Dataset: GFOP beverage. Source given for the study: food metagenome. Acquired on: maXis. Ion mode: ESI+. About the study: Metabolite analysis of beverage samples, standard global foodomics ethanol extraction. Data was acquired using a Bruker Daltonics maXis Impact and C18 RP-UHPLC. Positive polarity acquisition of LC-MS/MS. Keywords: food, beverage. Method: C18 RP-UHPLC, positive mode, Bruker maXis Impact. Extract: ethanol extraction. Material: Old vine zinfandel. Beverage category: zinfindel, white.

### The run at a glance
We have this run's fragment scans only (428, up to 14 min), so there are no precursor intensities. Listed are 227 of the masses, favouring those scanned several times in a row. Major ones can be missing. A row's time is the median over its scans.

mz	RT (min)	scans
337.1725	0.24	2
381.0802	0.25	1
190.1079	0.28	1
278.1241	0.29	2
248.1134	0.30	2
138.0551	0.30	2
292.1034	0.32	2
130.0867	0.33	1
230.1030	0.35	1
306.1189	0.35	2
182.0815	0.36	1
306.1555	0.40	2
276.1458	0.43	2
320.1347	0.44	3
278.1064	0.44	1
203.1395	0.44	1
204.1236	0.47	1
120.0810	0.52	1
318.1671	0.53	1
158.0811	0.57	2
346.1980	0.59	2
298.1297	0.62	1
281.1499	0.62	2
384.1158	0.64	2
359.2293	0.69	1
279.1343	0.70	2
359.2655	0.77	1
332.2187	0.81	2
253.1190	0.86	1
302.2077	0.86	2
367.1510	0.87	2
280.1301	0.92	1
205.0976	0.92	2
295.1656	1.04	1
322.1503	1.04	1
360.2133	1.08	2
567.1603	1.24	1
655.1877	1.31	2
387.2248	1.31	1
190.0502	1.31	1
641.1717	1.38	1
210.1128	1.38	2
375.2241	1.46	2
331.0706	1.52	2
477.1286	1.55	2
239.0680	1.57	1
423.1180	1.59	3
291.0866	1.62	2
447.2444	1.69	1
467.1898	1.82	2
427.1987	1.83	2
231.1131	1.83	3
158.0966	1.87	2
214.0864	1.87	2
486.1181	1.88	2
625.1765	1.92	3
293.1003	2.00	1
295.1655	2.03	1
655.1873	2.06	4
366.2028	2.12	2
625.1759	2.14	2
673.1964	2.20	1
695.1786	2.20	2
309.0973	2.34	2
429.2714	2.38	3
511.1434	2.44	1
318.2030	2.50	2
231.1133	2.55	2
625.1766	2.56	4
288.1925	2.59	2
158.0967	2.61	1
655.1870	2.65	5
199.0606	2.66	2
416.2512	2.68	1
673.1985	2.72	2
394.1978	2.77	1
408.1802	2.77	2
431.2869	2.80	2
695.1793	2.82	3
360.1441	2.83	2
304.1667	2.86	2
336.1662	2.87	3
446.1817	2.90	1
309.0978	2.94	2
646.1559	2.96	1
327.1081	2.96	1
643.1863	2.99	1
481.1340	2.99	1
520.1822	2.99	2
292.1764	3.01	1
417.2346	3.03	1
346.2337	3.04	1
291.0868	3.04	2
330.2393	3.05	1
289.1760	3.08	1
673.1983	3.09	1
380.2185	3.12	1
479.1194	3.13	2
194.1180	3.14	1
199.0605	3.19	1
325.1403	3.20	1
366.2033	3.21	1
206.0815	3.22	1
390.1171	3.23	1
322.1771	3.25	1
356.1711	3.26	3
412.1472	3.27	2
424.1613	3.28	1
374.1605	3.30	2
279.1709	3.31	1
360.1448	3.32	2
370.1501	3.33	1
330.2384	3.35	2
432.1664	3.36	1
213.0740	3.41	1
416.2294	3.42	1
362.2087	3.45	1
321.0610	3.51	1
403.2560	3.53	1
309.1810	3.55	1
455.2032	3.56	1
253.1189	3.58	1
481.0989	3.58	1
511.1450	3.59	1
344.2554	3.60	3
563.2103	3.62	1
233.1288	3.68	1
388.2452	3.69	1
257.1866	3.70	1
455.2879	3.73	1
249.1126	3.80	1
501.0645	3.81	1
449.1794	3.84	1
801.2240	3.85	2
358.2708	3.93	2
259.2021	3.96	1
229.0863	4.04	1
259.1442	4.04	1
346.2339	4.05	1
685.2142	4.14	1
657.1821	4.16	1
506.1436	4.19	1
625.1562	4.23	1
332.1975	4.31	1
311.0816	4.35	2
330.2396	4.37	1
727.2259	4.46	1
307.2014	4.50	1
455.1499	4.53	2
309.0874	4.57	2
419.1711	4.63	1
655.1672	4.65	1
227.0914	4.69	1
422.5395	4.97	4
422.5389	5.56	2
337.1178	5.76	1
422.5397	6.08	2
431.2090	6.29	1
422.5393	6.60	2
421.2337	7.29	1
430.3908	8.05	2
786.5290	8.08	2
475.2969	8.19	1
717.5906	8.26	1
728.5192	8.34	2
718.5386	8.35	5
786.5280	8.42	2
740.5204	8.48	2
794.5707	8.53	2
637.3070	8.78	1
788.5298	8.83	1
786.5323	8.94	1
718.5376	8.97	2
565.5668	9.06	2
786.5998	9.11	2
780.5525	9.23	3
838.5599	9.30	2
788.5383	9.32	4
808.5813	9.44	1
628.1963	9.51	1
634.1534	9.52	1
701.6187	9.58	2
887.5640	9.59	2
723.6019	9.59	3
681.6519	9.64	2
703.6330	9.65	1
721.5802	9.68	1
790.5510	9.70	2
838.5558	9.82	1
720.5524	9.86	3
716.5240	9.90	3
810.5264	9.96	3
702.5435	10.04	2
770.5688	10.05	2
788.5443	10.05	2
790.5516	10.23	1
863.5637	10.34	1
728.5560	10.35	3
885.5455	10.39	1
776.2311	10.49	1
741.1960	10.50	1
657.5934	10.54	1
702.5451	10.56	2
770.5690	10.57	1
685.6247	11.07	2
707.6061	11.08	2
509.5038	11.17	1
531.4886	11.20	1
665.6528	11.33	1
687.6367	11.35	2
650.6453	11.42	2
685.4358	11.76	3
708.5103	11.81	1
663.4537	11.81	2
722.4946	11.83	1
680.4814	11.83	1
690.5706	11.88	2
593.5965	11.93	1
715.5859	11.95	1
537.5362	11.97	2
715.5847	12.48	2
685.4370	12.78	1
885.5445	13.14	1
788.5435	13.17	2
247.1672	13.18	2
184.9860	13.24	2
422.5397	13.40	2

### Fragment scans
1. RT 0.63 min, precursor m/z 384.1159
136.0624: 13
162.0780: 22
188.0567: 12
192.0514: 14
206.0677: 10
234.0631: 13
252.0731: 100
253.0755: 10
Putatively S-N6-succinyladenosine (C14H17N5O8, [M+H]+): O=C(O)CC(Nc1ncnc2c1ncn2C1OC(CO)C(O)C1O)C(=O)O.
Annotated peaks: 252.0731 = C9H10N5O4+ from *n1cnc2c(NC(CC(=O)O)C(=O)O)ncnc21 | 234.0631 = C9H8N5O3+ | 206.0677 = C8H8N5O2+ | 188.0567 = C8H6N5O+ | 162.0780 = C7H8N5+ | 136.0624 = C5H6N5+ protonated adenine

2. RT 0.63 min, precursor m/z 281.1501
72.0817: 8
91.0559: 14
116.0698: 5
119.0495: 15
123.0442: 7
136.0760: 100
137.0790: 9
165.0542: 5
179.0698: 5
[M+H]+ of C14H20N2O4: Tyrosyl-Valine, CC(C)C(NC(=O)C(N)Cc1ccc(O)cc1)C(=O)O, or an isomer much like it.
Annotated peaks: 179.0698 = C10H11O3+ | 165.0542 = C9H9O3+ | 136.0760 = C8H10NO+ | 123.0442 = C7H7O2+ | 119.0495 = C8H7O+ | 116.0698 = C5H10NO2+ | 72.0817 = C4H10N+

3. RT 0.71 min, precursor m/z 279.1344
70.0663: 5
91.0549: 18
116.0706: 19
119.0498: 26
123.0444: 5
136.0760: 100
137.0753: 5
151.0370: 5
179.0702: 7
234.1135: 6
Tentative: tyrosyl-proline (C14H18N2O4, [M+H]+), NC(Cc1ccc(O)cc1)C(=O)N1CCCC1C(=O)O, or a close isomer.
Annotated peaks: 234.1135 = C13H16NO3+ loss of CH3NO | 136.0760 = C8H10NO+ | 119.0498 = C8H7O+ | 116.0706 = C5H10NO2+ | 91.0549 = C7H7+

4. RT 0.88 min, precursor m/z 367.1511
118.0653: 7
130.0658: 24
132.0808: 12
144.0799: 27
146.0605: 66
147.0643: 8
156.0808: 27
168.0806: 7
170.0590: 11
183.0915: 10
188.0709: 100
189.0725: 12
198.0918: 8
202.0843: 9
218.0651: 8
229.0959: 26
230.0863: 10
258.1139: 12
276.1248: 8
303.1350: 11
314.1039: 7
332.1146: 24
Formula C17H22N2O7, ion [M+H]+. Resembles 1-beta-D-Glucopyranosyl-L-tryptophan (c12ccccc1n(C1OC(CO)C(O)C(O)C1O)cc2CC(N)C(=O)O) but not peak for peak; possibly an isomer. (Nucleosides, nucleotides, and analogues > Nucleoside and nucleotide analogues).
Annotated peaks: 332.1146 = C17H18NO6+ loss of H2O + NH3 | 314.1039 = C17H16NO5+ loss of 2 H2O + NH3 | 303.1350 = C16H19N2O4+ loss of CH2O2 + H2O | 258.1139 = C15H16NO3+ | 198.0918 = C13H12NO+ | 188.0709 = C11H10NO2+ | 183.0915 = C12H11N2+ | 168.0806 = C12H10N+ | 156.0808 = C11H10N+ | 146.0605 = C9H8NO+ | 132.0808 = C9H10N+ | 130.0658 = C9H8N+ | 118.0653 = C8H8N+

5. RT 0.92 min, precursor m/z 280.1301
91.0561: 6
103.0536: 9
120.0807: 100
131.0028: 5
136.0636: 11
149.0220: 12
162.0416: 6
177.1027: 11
[M+H]+ of C13H17N3O4; a weak lead is Phe-Asn, NC(=O)CC(NC(=O)C(N)Cc1ccccc1)C(=O)O or something close to it. Likely class: Carboxylic acids and derivatives.
Annotated peaks: 177.1027 = C10H13N2O+ | 136.0636 = C7H8N2O+• | 120.0807 = C8H10N+ | 103.0536 = C8H7+

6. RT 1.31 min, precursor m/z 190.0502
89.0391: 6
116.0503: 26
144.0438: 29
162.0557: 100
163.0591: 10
Likely Kynurenic acid, O=C(O)c1cc(=O)c2ccccc2[nH]1 (C10H7NO3, [M+H]+). Likely class: Quinolines and derivatives.
Candidates for C10H7NO3 [M+H]+, with the chance of each: 80% Kynurenic acid, O=C(O)c1cc(=O)c2ccccc2[nH]1 | 5% 8-hydroxy-2-quinolinecarboxylic acid, O=C(O)c1ccc2cccc(O)c2n1 | 15% something else
Annotated peaks: 162.0557 = C9H8NO2+ loss of CO | 144.0438 = C9H6NO+ loss of CH2O2 | 116.0503 = C8H6N+ loss of C2H2O3 | 89.0391 = C7H5+

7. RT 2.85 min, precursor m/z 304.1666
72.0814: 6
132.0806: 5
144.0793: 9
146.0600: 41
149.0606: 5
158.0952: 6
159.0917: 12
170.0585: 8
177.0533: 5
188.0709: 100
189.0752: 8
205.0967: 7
[M+H]+ of C16H21N3O3; a weak lead is Val-trp, CC(C)C(N)C(=O)NC(Cc1c[nH]c2ccccc12)C(=O)O or something close to it. Likely class: Carboxylic acids and derivatives.
Annotated peaks: 205.0967 = C11H13N2O2+ loss of C5H9NO | 188.0709 = C11H10NO2+ | 159.0917 = C10H11N2+ | 149.0606 = C9H9O2+ | 146.0600 = C9H8NO+ | 132.0806 = C9H10N+ | 72.0814 = C4H10N+

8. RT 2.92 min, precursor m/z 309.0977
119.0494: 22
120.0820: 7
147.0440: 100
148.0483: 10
[M+H-H2O]+ of C15H18O8; a weak lead is O=C(C=Cc1ccc(O)cc1)OC1C(O)OC(CO)C(O)C1O or something close to it.
Annotated peaks: 147.0440 = C9H7O2+ | 119.0494 = C8H7O+

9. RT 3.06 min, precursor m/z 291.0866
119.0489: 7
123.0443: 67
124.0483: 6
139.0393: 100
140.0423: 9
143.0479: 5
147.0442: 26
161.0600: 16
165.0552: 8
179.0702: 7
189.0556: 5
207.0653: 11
C15H14O6, seen as [M+H]+. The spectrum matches epicatechin, Oc1cc(O)c2c(c1)OC(c1ccc(O)c(O)c1)C(O)C2 (MSI level 2). Could also be 3`,4,4`,5,7-Pentahydroxyflavan (Oc1cc(O)c2c(c1)OC(c1ccc(O)c(O)c1)CC2O).
Annotated peaks: 207.0653 = C11H11O4+ loss of C4H4O2 | 189.0556 = C11H9O3+ | 179.0702 = C10H11O3+ | 165.0552 = C9H9O3+ | 161.0600 = C10H9O2+ | 147.0442 = C9H7O2+ | 139.0393 = C7H7O3+ | 123.0443 = C7H7O2+ | 119.0489 = C8H7O+

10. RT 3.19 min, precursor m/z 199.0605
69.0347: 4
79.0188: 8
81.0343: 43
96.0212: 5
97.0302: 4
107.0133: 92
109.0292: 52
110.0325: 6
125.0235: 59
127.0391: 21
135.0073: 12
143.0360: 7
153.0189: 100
Tentative: Ethyl gallate (C9H10O5, [M+H]+), CCOC(=O)c1cc(O)c(O)c(O)c1, or a close isomer. (Benzenoids > Benzene and substituted derivatives).
Annotated peaks: 153.0189 = C7H5O4+ loss of C2H6O | 127.0391 = C6H7O3+ loss of C3H4O2 | 125.0235 = C6H5O3+ loss of C3H6O2 | 109.0292 = C6H5O2+ loss of C3H6O3 | 81.0343 = C5H5O+ | 79.0188 = C5H3O+

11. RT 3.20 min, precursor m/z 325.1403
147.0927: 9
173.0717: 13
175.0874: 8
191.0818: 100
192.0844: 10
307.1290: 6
Likely Quinoxalinedione + 2Methyl +, Cc1cc2[nH]c(=O)c(=O)n(CC(O)C(O)C(O)CO)c2cc1C (C15H20N2O6, [M+H]+). Likely class: Diazanaphthalenes.
Candidates for C15H20N2O6 [M+H]+, with the chance of each: 79% Quinoxalinedione + 2Methyl +, Cc1cc2[nH]c(=O)c(=O)n(CC(O)C(O)C(O)CO)c2cc1C | 5% Cc1cc2[nH]c(=O)c(=O)[nH]c2c(CC(O)C(O)C(O)CO)c1C | 16% something else
Annotated peaks: 307.1290 = C15H19N2O5+ loss of H2O | 191.0818 = C10H11N2O2+ from *n1c(=O)c(=O)[nH]c2cc(C)c(C)cc21 | 175.0874 = C10H11N2O+ | 173.0717 = C10H9N2O+ | 147.0927 = C9H11N2+

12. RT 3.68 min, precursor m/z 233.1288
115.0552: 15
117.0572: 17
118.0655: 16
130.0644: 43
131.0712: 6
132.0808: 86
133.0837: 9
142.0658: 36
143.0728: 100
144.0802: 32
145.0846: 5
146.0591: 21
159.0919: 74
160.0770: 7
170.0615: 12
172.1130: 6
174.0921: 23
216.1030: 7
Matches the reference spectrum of Tryptophan ethyl ester. Formula C13H16N2O2, ion [M+H]+, structure CCOC(=O)C(N)Cc1c[nH]c2ccccc12.
Annotated peaks: 216.1030 = C13H14NO2+ loss of NH3 | 174.0921 = C11H12NO+ loss of C2H5NO | 172.1130 = C12H14N+ loss of CH3NO2 | 159.0919 = C10H11N2+ tryptophan immonium | 144.0802 = C10H10N+ loss of C3H7NO2 | 143.0728 = C10H9N+• | 142.0658 = C10H8N+ loss of C3H9NO2 | 132.0808 = C9H10N+ from *Cc1c[nH]c2ccccc12 | 130.0644 = C9H8N+ indolylmethyl (quinolinium) | 118.0655 = C8H8N+ from *c1c[nH]c2ccccc12 | 117.0572 = C8H7N+• | 115.0552 = C9H7+

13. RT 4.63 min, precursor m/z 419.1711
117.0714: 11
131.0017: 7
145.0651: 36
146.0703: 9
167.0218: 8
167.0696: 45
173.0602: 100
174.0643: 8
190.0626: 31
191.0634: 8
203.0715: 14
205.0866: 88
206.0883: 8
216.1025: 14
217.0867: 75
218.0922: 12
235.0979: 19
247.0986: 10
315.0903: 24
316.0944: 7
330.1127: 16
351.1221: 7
[M+H]+ of C22H26O8; best candidate, uncertain: syringaresinol, COc1cc(C2OCC3C(c4cc(OC)c(O)c(OC)c4)OCC23)cc(OC)c1O. Likely class: Furanoid lignans.
Candidates for C22H26O8 [M+H]+, with the chance of each: 69% syringaresinol, COc1cc(C2OCC3C(c4cc(OC)c(O)c(OC)c4)OCC23)cc(OC)c1O | 5% COc1cc(O)cc(OC)c1C1OCC2C(c3c(OC)cc(O)cc3OC)OCC12 | 26% something else
Annotated peaks: 351.1221 = C21H19O5+ | 217.0867 = C13H13O3+ | 205.0866 = C12H13O3+ | 203.0715 = C12H11O3+ | 190.0626 = C11H10O3+• | 173.0602 = C11H9O2+ | 167.0696 = C9H11O3+ | 145.0651 = C10H9O+

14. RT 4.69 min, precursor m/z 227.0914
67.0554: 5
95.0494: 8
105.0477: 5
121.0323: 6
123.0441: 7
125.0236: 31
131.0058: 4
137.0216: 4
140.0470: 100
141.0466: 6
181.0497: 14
[M+H]+ of C11H14O5; best candidate, uncertain: ethyl 4-hydroxy-3,5-dimethoxybenzoate, CCOC(=O)c1cc(OC)c(O)c(OC)c1. Likely class: Benzene and substituted derivatives.
Candidates for C11H14O5 [M+H]+, with the chance of each: 68% ethyl 4-hydroxy-3,5-dimethoxybenzoate, CCOC(=O)c1cc(OC)c(O)c(OC)c1 | 8% COc1cc(C(=O)CCO)cc(OC)c1O | 24% something else
Annotated peaks: 181.0497 = C9H9O4+ loss of C2H6O | 140.0470 = C7H8O3+• | 125.0236 = C6H5O3+ | 123.0441 = C7H7O2+ | 95.0494 = C6H7O+

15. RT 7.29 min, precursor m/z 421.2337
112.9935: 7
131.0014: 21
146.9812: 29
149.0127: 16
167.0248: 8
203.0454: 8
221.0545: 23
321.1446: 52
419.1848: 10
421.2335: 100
Best structure, with high confidence: Tri(butoxyethyl)phosphate, CCCCOCCOP(=O)(OCCOCCCC)OCCOCCCC (C18H39O7P, [M+Na]+). Likely class: Organic phosphoric acids and derivatives.
Candidates for C18H39O7P [M+Na]+, with the chance of each: 90% Tri(butoxyethyl)phosphate, CCCCOCCOP(=O)(OCCOCCCC)OCCOCCCC | 10% something else
Annotated peaks: 421.2335 = C18H39NaO7P+ precursor | 321.1446 = C12H27NaO6P+ | 221.0545 = C6H15NaO5P+ | 203.0454 = C6H13NaO4P+ | 146.9812 = C2H5NaO4P+

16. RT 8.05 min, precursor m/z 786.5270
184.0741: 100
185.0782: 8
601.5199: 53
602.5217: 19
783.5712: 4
Lipid: PS 36:3 (C42H76NO10P, [M+H]+).
Annotated peaks: 601.5199 = C39H69O4+

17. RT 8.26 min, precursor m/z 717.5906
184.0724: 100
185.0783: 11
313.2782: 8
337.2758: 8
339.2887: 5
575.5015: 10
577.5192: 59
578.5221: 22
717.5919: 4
Level 3: SM 35:1;O2 | C40H81N2O6P | [M+H]+. Only the total of carbons and double bonds is known.
Annotated peaks: 717.5919 = C40H82N2O6P+ precursor | 339.2887 = C21H39O3+

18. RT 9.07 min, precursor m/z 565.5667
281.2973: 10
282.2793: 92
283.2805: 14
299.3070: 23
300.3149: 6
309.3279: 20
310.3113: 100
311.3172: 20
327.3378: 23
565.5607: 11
[M+H]+ of C36H72N2O2; a weak lead is N-[2-(hexadecanoylamino)ethyl]octadecanamide, CCCCCCCCCCCCCCCCCC(=O)NCCNC(=O)CCCCCCCCCCCCCCC or something close to it. Likely class: Fatty Acyls.
Candidates for C36H72N2O2 [M+H]+, with the chance of each: 43% N-[2-(hexadecanoylamino)ethyl]octadecanamide, CCCCCCCCCCCCCCCCCC(=O)NCCNC(=O)CCCCCCCCCCCCCCC | 57% something else
Annotated peaks: 565.5607 = C36H73N2O2+ precursor | 327.3378 = C20H43N2O+ | 310.3113 = C20H40NO+ | 309.3279 = C20H41N2+ | 299.3070 = C18H39N2O+ | 282.2793 = C18H36NO+

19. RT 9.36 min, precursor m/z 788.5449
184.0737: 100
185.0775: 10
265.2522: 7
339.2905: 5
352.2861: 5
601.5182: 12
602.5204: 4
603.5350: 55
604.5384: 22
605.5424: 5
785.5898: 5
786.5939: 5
PS 36:2, C42H78NO10P, [M+H]+; phosphatidylserine by its class-specific fragments. Sum composition; the individual chains are not resolved.
Annotated peaks: 603.5350 = C39H71O4+ | 601.5182 = C39H69O4+ | 352.2861 = C21H38NO3+ | 339.2905 = C21H39O3+ | 265.2522 = C18H33O+

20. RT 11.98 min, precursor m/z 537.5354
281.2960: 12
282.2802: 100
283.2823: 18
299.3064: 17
[M+H]+ of C34H68N2O2; a weak lead is N-[2-(hexadecanoylamino)ethyl]hexadecanamide, CCCCCCCCCCCCCCCC(=O)NCCNC(=O)CCCCCCCCCCCCCCC or something close to it. Likely class: Fatty Acyls.
Annotated peaks: 299.3064 = C18H39N2O+ | 282.2802 = C18H36NO+ | 281.2960 = C18H37N2+

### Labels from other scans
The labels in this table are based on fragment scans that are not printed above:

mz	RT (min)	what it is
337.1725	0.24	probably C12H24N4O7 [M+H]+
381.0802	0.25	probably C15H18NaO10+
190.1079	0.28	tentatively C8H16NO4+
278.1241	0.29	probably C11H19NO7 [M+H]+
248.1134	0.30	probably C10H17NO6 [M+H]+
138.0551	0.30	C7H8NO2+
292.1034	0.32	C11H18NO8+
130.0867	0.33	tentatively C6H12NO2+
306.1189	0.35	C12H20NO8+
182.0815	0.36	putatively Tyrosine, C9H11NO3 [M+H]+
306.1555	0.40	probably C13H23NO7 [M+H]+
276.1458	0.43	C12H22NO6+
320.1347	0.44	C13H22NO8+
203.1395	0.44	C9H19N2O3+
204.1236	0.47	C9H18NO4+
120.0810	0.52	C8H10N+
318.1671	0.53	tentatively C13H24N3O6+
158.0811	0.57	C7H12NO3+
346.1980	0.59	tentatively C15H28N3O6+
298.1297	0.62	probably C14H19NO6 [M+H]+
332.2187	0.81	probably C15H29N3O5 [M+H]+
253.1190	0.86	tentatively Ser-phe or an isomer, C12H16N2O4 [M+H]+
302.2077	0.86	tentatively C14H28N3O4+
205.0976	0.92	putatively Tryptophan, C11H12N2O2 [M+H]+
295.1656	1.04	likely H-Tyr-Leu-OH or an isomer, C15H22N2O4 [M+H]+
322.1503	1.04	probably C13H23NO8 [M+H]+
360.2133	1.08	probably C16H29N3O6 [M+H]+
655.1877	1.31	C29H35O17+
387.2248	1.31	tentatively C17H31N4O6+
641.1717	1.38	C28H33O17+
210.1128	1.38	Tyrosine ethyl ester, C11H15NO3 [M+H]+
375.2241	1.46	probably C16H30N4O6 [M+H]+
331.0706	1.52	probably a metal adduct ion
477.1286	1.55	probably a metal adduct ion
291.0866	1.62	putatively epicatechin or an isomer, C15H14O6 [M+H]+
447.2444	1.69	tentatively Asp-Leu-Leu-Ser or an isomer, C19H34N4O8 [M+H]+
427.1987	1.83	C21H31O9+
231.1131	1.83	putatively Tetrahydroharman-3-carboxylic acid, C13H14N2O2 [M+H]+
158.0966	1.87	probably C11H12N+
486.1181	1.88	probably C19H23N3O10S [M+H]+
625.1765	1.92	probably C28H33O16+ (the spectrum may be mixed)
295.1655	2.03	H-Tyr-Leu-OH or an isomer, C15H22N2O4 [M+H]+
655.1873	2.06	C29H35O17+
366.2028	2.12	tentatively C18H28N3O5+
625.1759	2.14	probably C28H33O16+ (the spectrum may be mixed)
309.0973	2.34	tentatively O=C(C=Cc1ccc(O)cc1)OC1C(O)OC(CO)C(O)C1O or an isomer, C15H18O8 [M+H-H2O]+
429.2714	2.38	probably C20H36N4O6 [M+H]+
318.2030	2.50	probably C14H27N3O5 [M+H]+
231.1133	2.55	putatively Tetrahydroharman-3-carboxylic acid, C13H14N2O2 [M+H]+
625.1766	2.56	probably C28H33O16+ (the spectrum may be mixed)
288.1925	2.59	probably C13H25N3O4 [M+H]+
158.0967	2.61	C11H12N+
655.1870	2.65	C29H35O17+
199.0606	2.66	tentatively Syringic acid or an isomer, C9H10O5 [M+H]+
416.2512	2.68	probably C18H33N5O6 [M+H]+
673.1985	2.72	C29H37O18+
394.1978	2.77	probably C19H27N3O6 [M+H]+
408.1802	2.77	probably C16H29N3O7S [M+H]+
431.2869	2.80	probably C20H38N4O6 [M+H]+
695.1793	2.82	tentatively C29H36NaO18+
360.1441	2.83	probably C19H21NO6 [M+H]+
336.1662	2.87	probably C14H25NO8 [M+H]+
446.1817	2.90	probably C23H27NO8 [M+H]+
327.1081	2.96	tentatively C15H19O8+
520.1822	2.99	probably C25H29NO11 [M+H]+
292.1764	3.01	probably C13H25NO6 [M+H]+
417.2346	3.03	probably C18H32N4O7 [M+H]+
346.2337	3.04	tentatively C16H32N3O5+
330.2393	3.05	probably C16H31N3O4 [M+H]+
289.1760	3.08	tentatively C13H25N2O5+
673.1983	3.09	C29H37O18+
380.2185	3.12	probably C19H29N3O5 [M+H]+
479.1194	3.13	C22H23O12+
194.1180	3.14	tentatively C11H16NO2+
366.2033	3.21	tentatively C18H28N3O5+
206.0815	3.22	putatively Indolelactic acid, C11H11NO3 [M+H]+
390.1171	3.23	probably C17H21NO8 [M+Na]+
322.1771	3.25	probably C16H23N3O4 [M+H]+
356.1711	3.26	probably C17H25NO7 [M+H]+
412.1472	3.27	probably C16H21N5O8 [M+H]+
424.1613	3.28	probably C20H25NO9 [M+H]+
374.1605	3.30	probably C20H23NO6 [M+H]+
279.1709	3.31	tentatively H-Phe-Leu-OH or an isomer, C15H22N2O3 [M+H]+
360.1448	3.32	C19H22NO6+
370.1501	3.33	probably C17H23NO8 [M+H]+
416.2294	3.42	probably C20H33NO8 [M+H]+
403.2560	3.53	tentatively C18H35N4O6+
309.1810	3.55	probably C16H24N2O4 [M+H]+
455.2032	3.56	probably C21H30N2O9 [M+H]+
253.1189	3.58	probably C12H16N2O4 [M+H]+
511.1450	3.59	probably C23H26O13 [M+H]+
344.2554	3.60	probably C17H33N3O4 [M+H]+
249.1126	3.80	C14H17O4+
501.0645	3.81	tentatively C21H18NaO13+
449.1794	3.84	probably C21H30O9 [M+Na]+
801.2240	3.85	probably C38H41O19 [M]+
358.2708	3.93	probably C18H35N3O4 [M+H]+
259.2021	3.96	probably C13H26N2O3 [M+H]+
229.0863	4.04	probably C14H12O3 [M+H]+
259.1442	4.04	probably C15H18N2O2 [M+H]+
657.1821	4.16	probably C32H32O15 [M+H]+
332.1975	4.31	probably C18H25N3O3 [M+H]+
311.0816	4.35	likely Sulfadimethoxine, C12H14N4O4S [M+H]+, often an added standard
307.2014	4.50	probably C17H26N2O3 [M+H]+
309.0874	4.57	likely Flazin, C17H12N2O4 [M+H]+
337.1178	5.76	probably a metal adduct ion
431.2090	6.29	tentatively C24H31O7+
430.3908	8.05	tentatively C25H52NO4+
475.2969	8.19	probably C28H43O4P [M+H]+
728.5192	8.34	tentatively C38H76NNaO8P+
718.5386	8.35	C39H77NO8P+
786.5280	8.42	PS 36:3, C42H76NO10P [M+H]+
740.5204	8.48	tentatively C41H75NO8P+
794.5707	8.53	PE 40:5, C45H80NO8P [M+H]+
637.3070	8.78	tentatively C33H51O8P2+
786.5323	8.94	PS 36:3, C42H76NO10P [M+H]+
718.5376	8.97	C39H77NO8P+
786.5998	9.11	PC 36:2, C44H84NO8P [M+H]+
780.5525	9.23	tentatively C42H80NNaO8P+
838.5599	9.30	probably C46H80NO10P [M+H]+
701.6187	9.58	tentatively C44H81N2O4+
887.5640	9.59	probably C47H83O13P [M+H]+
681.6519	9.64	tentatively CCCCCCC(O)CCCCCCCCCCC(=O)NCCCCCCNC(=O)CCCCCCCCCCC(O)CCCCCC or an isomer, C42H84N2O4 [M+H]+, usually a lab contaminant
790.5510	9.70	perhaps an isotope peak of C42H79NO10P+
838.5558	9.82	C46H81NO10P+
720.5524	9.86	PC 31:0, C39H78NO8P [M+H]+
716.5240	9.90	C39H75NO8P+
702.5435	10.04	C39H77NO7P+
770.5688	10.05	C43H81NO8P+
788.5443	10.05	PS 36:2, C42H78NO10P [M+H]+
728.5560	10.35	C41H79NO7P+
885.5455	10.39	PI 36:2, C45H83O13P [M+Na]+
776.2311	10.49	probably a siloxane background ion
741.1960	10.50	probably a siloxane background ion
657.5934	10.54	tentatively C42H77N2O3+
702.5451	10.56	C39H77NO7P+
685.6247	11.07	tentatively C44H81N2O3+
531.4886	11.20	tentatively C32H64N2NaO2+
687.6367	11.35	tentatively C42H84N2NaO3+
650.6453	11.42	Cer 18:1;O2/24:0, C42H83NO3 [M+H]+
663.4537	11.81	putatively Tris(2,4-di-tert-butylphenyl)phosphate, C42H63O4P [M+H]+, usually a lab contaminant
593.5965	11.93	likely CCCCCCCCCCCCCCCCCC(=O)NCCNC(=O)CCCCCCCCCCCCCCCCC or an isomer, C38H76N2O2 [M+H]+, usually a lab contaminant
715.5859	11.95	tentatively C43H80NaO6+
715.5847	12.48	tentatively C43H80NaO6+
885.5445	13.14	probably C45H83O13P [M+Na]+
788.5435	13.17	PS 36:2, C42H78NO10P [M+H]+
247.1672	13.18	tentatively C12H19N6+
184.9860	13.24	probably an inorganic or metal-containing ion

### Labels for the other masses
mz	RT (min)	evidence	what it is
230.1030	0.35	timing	probably [M+H-H2O]+ of the molecule that gives 248.1134 (C10H17NO6)
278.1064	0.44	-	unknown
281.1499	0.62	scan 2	Tyrosyl-Valine or an isomer, C14H20N2O4 [M+H]+
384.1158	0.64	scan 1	putatively S-N6-succinyladenosine, C14H17N5O8 [M+H]+
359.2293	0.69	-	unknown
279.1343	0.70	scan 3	tentatively tyrosyl-proline or an isomer, C14H18N2O4 [M+H]+
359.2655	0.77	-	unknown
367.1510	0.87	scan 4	tentatively 1-beta-D-Glucopyranosyl-L-tryptophan or an isomer, C17H22N2O7 [M+H]+
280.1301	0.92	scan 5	tentatively Phe-Asn or an isomer, C13H17N3O4 [M+H]+
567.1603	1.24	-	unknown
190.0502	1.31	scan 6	likely Kynurenic acid, C10H7NO3 [M+H]+
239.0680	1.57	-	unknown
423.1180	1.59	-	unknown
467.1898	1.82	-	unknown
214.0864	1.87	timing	probably [M+H-NH3]+ of the molecule that gives 231.1131 (putatively Tetrahydroharman-3-carboxylic acid)
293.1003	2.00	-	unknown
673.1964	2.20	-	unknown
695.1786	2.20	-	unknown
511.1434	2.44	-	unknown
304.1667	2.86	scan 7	tentatively Val-trp or an isomer, C16H21N3O3 [M+H]+
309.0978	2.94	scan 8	tentatively O=C(C=Cc1ccc(O)cc1)OC1C(O)OC(CO)C(O)C1O or an isomer, C15H18O8 [M+H-H2O]+
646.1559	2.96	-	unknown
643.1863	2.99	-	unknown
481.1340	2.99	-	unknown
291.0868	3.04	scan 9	putatively epicatechin or an isomer, C15H14O6 [M+H]+
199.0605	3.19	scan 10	tentatively Ethyl gallate or an isomer, C9H10O5 [M+H]+
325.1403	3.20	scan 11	likely Quinoxalinedione + 2Methyl +, C15H20N2O6 [M+H]+
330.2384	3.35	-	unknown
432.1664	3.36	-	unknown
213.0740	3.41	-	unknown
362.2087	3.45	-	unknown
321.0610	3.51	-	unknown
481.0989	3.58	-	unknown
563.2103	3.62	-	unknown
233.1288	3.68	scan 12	putatively Tryptophan ethyl ester, C13H16N2O2 [M+H]+
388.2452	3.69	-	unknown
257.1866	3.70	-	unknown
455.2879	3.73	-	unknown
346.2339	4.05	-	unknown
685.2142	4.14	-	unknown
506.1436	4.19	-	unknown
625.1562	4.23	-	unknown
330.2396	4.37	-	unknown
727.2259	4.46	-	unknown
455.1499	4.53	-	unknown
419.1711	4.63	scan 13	tentatively syringaresinol, C22H26O8 [M+H]+
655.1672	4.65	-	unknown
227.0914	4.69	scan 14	tentatively ethyl 4-hydroxy-3,5-dimethoxybenzoate, C11H14O5 [M+H]+
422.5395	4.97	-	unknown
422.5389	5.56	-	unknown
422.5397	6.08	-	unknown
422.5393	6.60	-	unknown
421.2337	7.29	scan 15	Tri(butoxyethyl)phosphate, C18H39O7P [M+Na]+, usually a lab contaminant
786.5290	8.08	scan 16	PS 36:3, C42H76NO10P [M+H]+
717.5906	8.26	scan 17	SM 35:1;O2, C40H81N2O6P [M+H]+
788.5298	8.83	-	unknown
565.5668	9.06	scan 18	tentatively N-[2-(hexadecanoylamino)ethyl]octadecanamide or an isomer, C36H72N2O2 [M+H]+, usually a lab contaminant
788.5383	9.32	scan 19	PS 36:2, C42H78NO10P [M+H]+
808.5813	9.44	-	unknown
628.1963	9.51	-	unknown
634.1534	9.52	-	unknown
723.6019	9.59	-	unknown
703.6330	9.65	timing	probably [M+Na]+ of the molecule that gives 681.6519 (C42H84N2O4), usually a lab contaminant
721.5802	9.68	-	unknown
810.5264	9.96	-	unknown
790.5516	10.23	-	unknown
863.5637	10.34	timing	probably [M+H]+ of the molecule that gives 885.5455 (PI 36:2)
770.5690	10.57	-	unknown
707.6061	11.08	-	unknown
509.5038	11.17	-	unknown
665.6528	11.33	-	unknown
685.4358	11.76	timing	probably [M+Na]+ of the molecule that gives 663.4537 (putatively Tris(2,4-di-tert-butylphenyl)phosphate), usually a lab contaminant
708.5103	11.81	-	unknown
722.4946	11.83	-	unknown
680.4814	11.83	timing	probably [M+NH4]+ of the molecule that gives 663.4537 (putatively Tris(2,4-di-tert-butylphenyl)phosphate), usually a lab contaminant
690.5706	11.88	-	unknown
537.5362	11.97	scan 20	tentatively N-[2-(hexadecanoylamino)ethyl]hexadecanamide or an isomer, C34H68N2O2 [M+H]+, usually a lab contaminant
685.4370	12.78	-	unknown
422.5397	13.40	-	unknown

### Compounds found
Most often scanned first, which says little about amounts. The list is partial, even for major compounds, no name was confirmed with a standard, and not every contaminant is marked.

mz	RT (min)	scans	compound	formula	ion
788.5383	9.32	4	PS 36:2	C42H78NO10P	[M+H]+
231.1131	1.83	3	putatively Tetrahydroharman-3-carboxylic acid	C13H14N2O2	[M+H]+
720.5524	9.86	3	PC 31:0	C39H78NO8P	[M+H]+
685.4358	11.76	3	putatively Tris(2,4-di-tert-butylphenyl)phosphate, usually a lab contaminant	C42H63O4P	probably [M+Na]+
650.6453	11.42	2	Cer 18:1;O2/24:0	C42H83NO3	[M+H]+
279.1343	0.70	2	tentatively tyrosyl-proline or an isomer	C14H18N2O4	[M+H]+
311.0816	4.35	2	likely Sulfadimethoxine, often an added standard	C12H14N4O4S	[M+H]+
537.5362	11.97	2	tentatively N-[2-(hexadecanoylamino)ethyl]hexadecanamide or an isomer, usually a lab contaminant	C34H68N2O2	[M+H]+
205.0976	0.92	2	putatively Tryptophan	C11H12N2O2	[M+H]+
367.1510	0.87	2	tentatively 1-beta-D-Glucopyranosyl-L-tryptophan or an isomer	C17H22N2O7	[M+H]+
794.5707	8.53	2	PE 40:5	C45H80NO8P	[M+H]+
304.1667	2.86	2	tentatively Val-trp or an isomer	C16H21N3O3	[M+H]+
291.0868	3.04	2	putatively epicatechin or an isomer	C15H14O6	[M+H]+
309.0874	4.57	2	likely Flazin	C17H12N2O4	[M+H]+
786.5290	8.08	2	PS 36:3	C42H76NO10P	[M+H]+
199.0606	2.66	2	tentatively Syringic acid or an isomer	C9H10O5	[M+H]+
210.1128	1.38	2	Tyrosine ethyl ester	C11H15NO3	[M+H]+
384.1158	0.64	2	putatively S-N6-succinyladenosine	C14H17N5O8	[M+H]+
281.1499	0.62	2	Tyrosyl-Valine or an isomer	C14H20N2O4	[M+H]+
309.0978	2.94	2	tentatively O=C(C=Cc1ccc(O)cc1)OC1C(O)OC(CO)C(O)C1O or an isomer	C15H18O8	[M+H-H2O]+
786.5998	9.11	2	PC 36:2	C44H84NO8P	[M+H]+
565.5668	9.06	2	tentatively N-[2-(hexadecanoylamino)ethyl]octadecanamide or an isomer, usually a lab contaminant	C36H72N2O2	[M+H]+
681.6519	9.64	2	tentatively CCCCCCC(O)CCCCCCCCCCC(=O)NCCCCCCNC(=O)CCCCCCCCCCC(O)CCCCCC or an isomer, usually a lab contaminant	C42H84N2O4	[M+H]+
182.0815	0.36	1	putatively Tyrosine	C9H11NO3	[M+H]+
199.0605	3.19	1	tentatively Ethyl gallate or an isomer	C9H10O5	[M+H]+
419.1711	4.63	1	tentatively syringaresinol	C22H26O8	[M+H]+
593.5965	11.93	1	likely CCCCCCCCCCCCCCCCCC(=O)NCCNC(=O)CCCCCCCCCCCCCCCCC or an isomer, usually a lab contaminant	C38H76N2O2	[M+H]+
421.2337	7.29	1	Tri(butoxyethyl)phosphate, usually a lab contaminant	C18H39O7P	[M+Na]+
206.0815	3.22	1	putatively Indolelactic acid	C11H11NO3	[M+H]+
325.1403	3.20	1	likely Quinoxalinedione + 2Methyl +	C15H20N2O6	[M+H]+
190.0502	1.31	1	likely Kynurenic acid	C10H7NO3	[M+H]+
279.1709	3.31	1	tentatively H-Phe-Leu-OH or an isomer	C15H22N2O3	[M+H]+
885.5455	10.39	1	PI 36:2	C45H83O13P	[M+Na]+
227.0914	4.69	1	tentatively ethyl 4-hydroxy-3,5-dimethoxybenzoate	C11H14O5	[M+H]+
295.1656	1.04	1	likely H-Tyr-Leu-OH or an isomer	C15H22N2O4	[M+H]+
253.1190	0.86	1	tentatively Ser-phe or an isomer	C12H16N2O4	[M+H]+
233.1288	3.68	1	putatively Tryptophan ethyl ester	C13H16N2O2	[M+H]+
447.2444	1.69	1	tentatively Asp-Leu-Leu-Ser or an isomer	C19H34N4O8	[M+H]+
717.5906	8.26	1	SM 35:1;O2	C40H81N2O6P	[M+H]+
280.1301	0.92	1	tentatively Phe-Asn or an isomer	C13H17N3O4	[M+H]+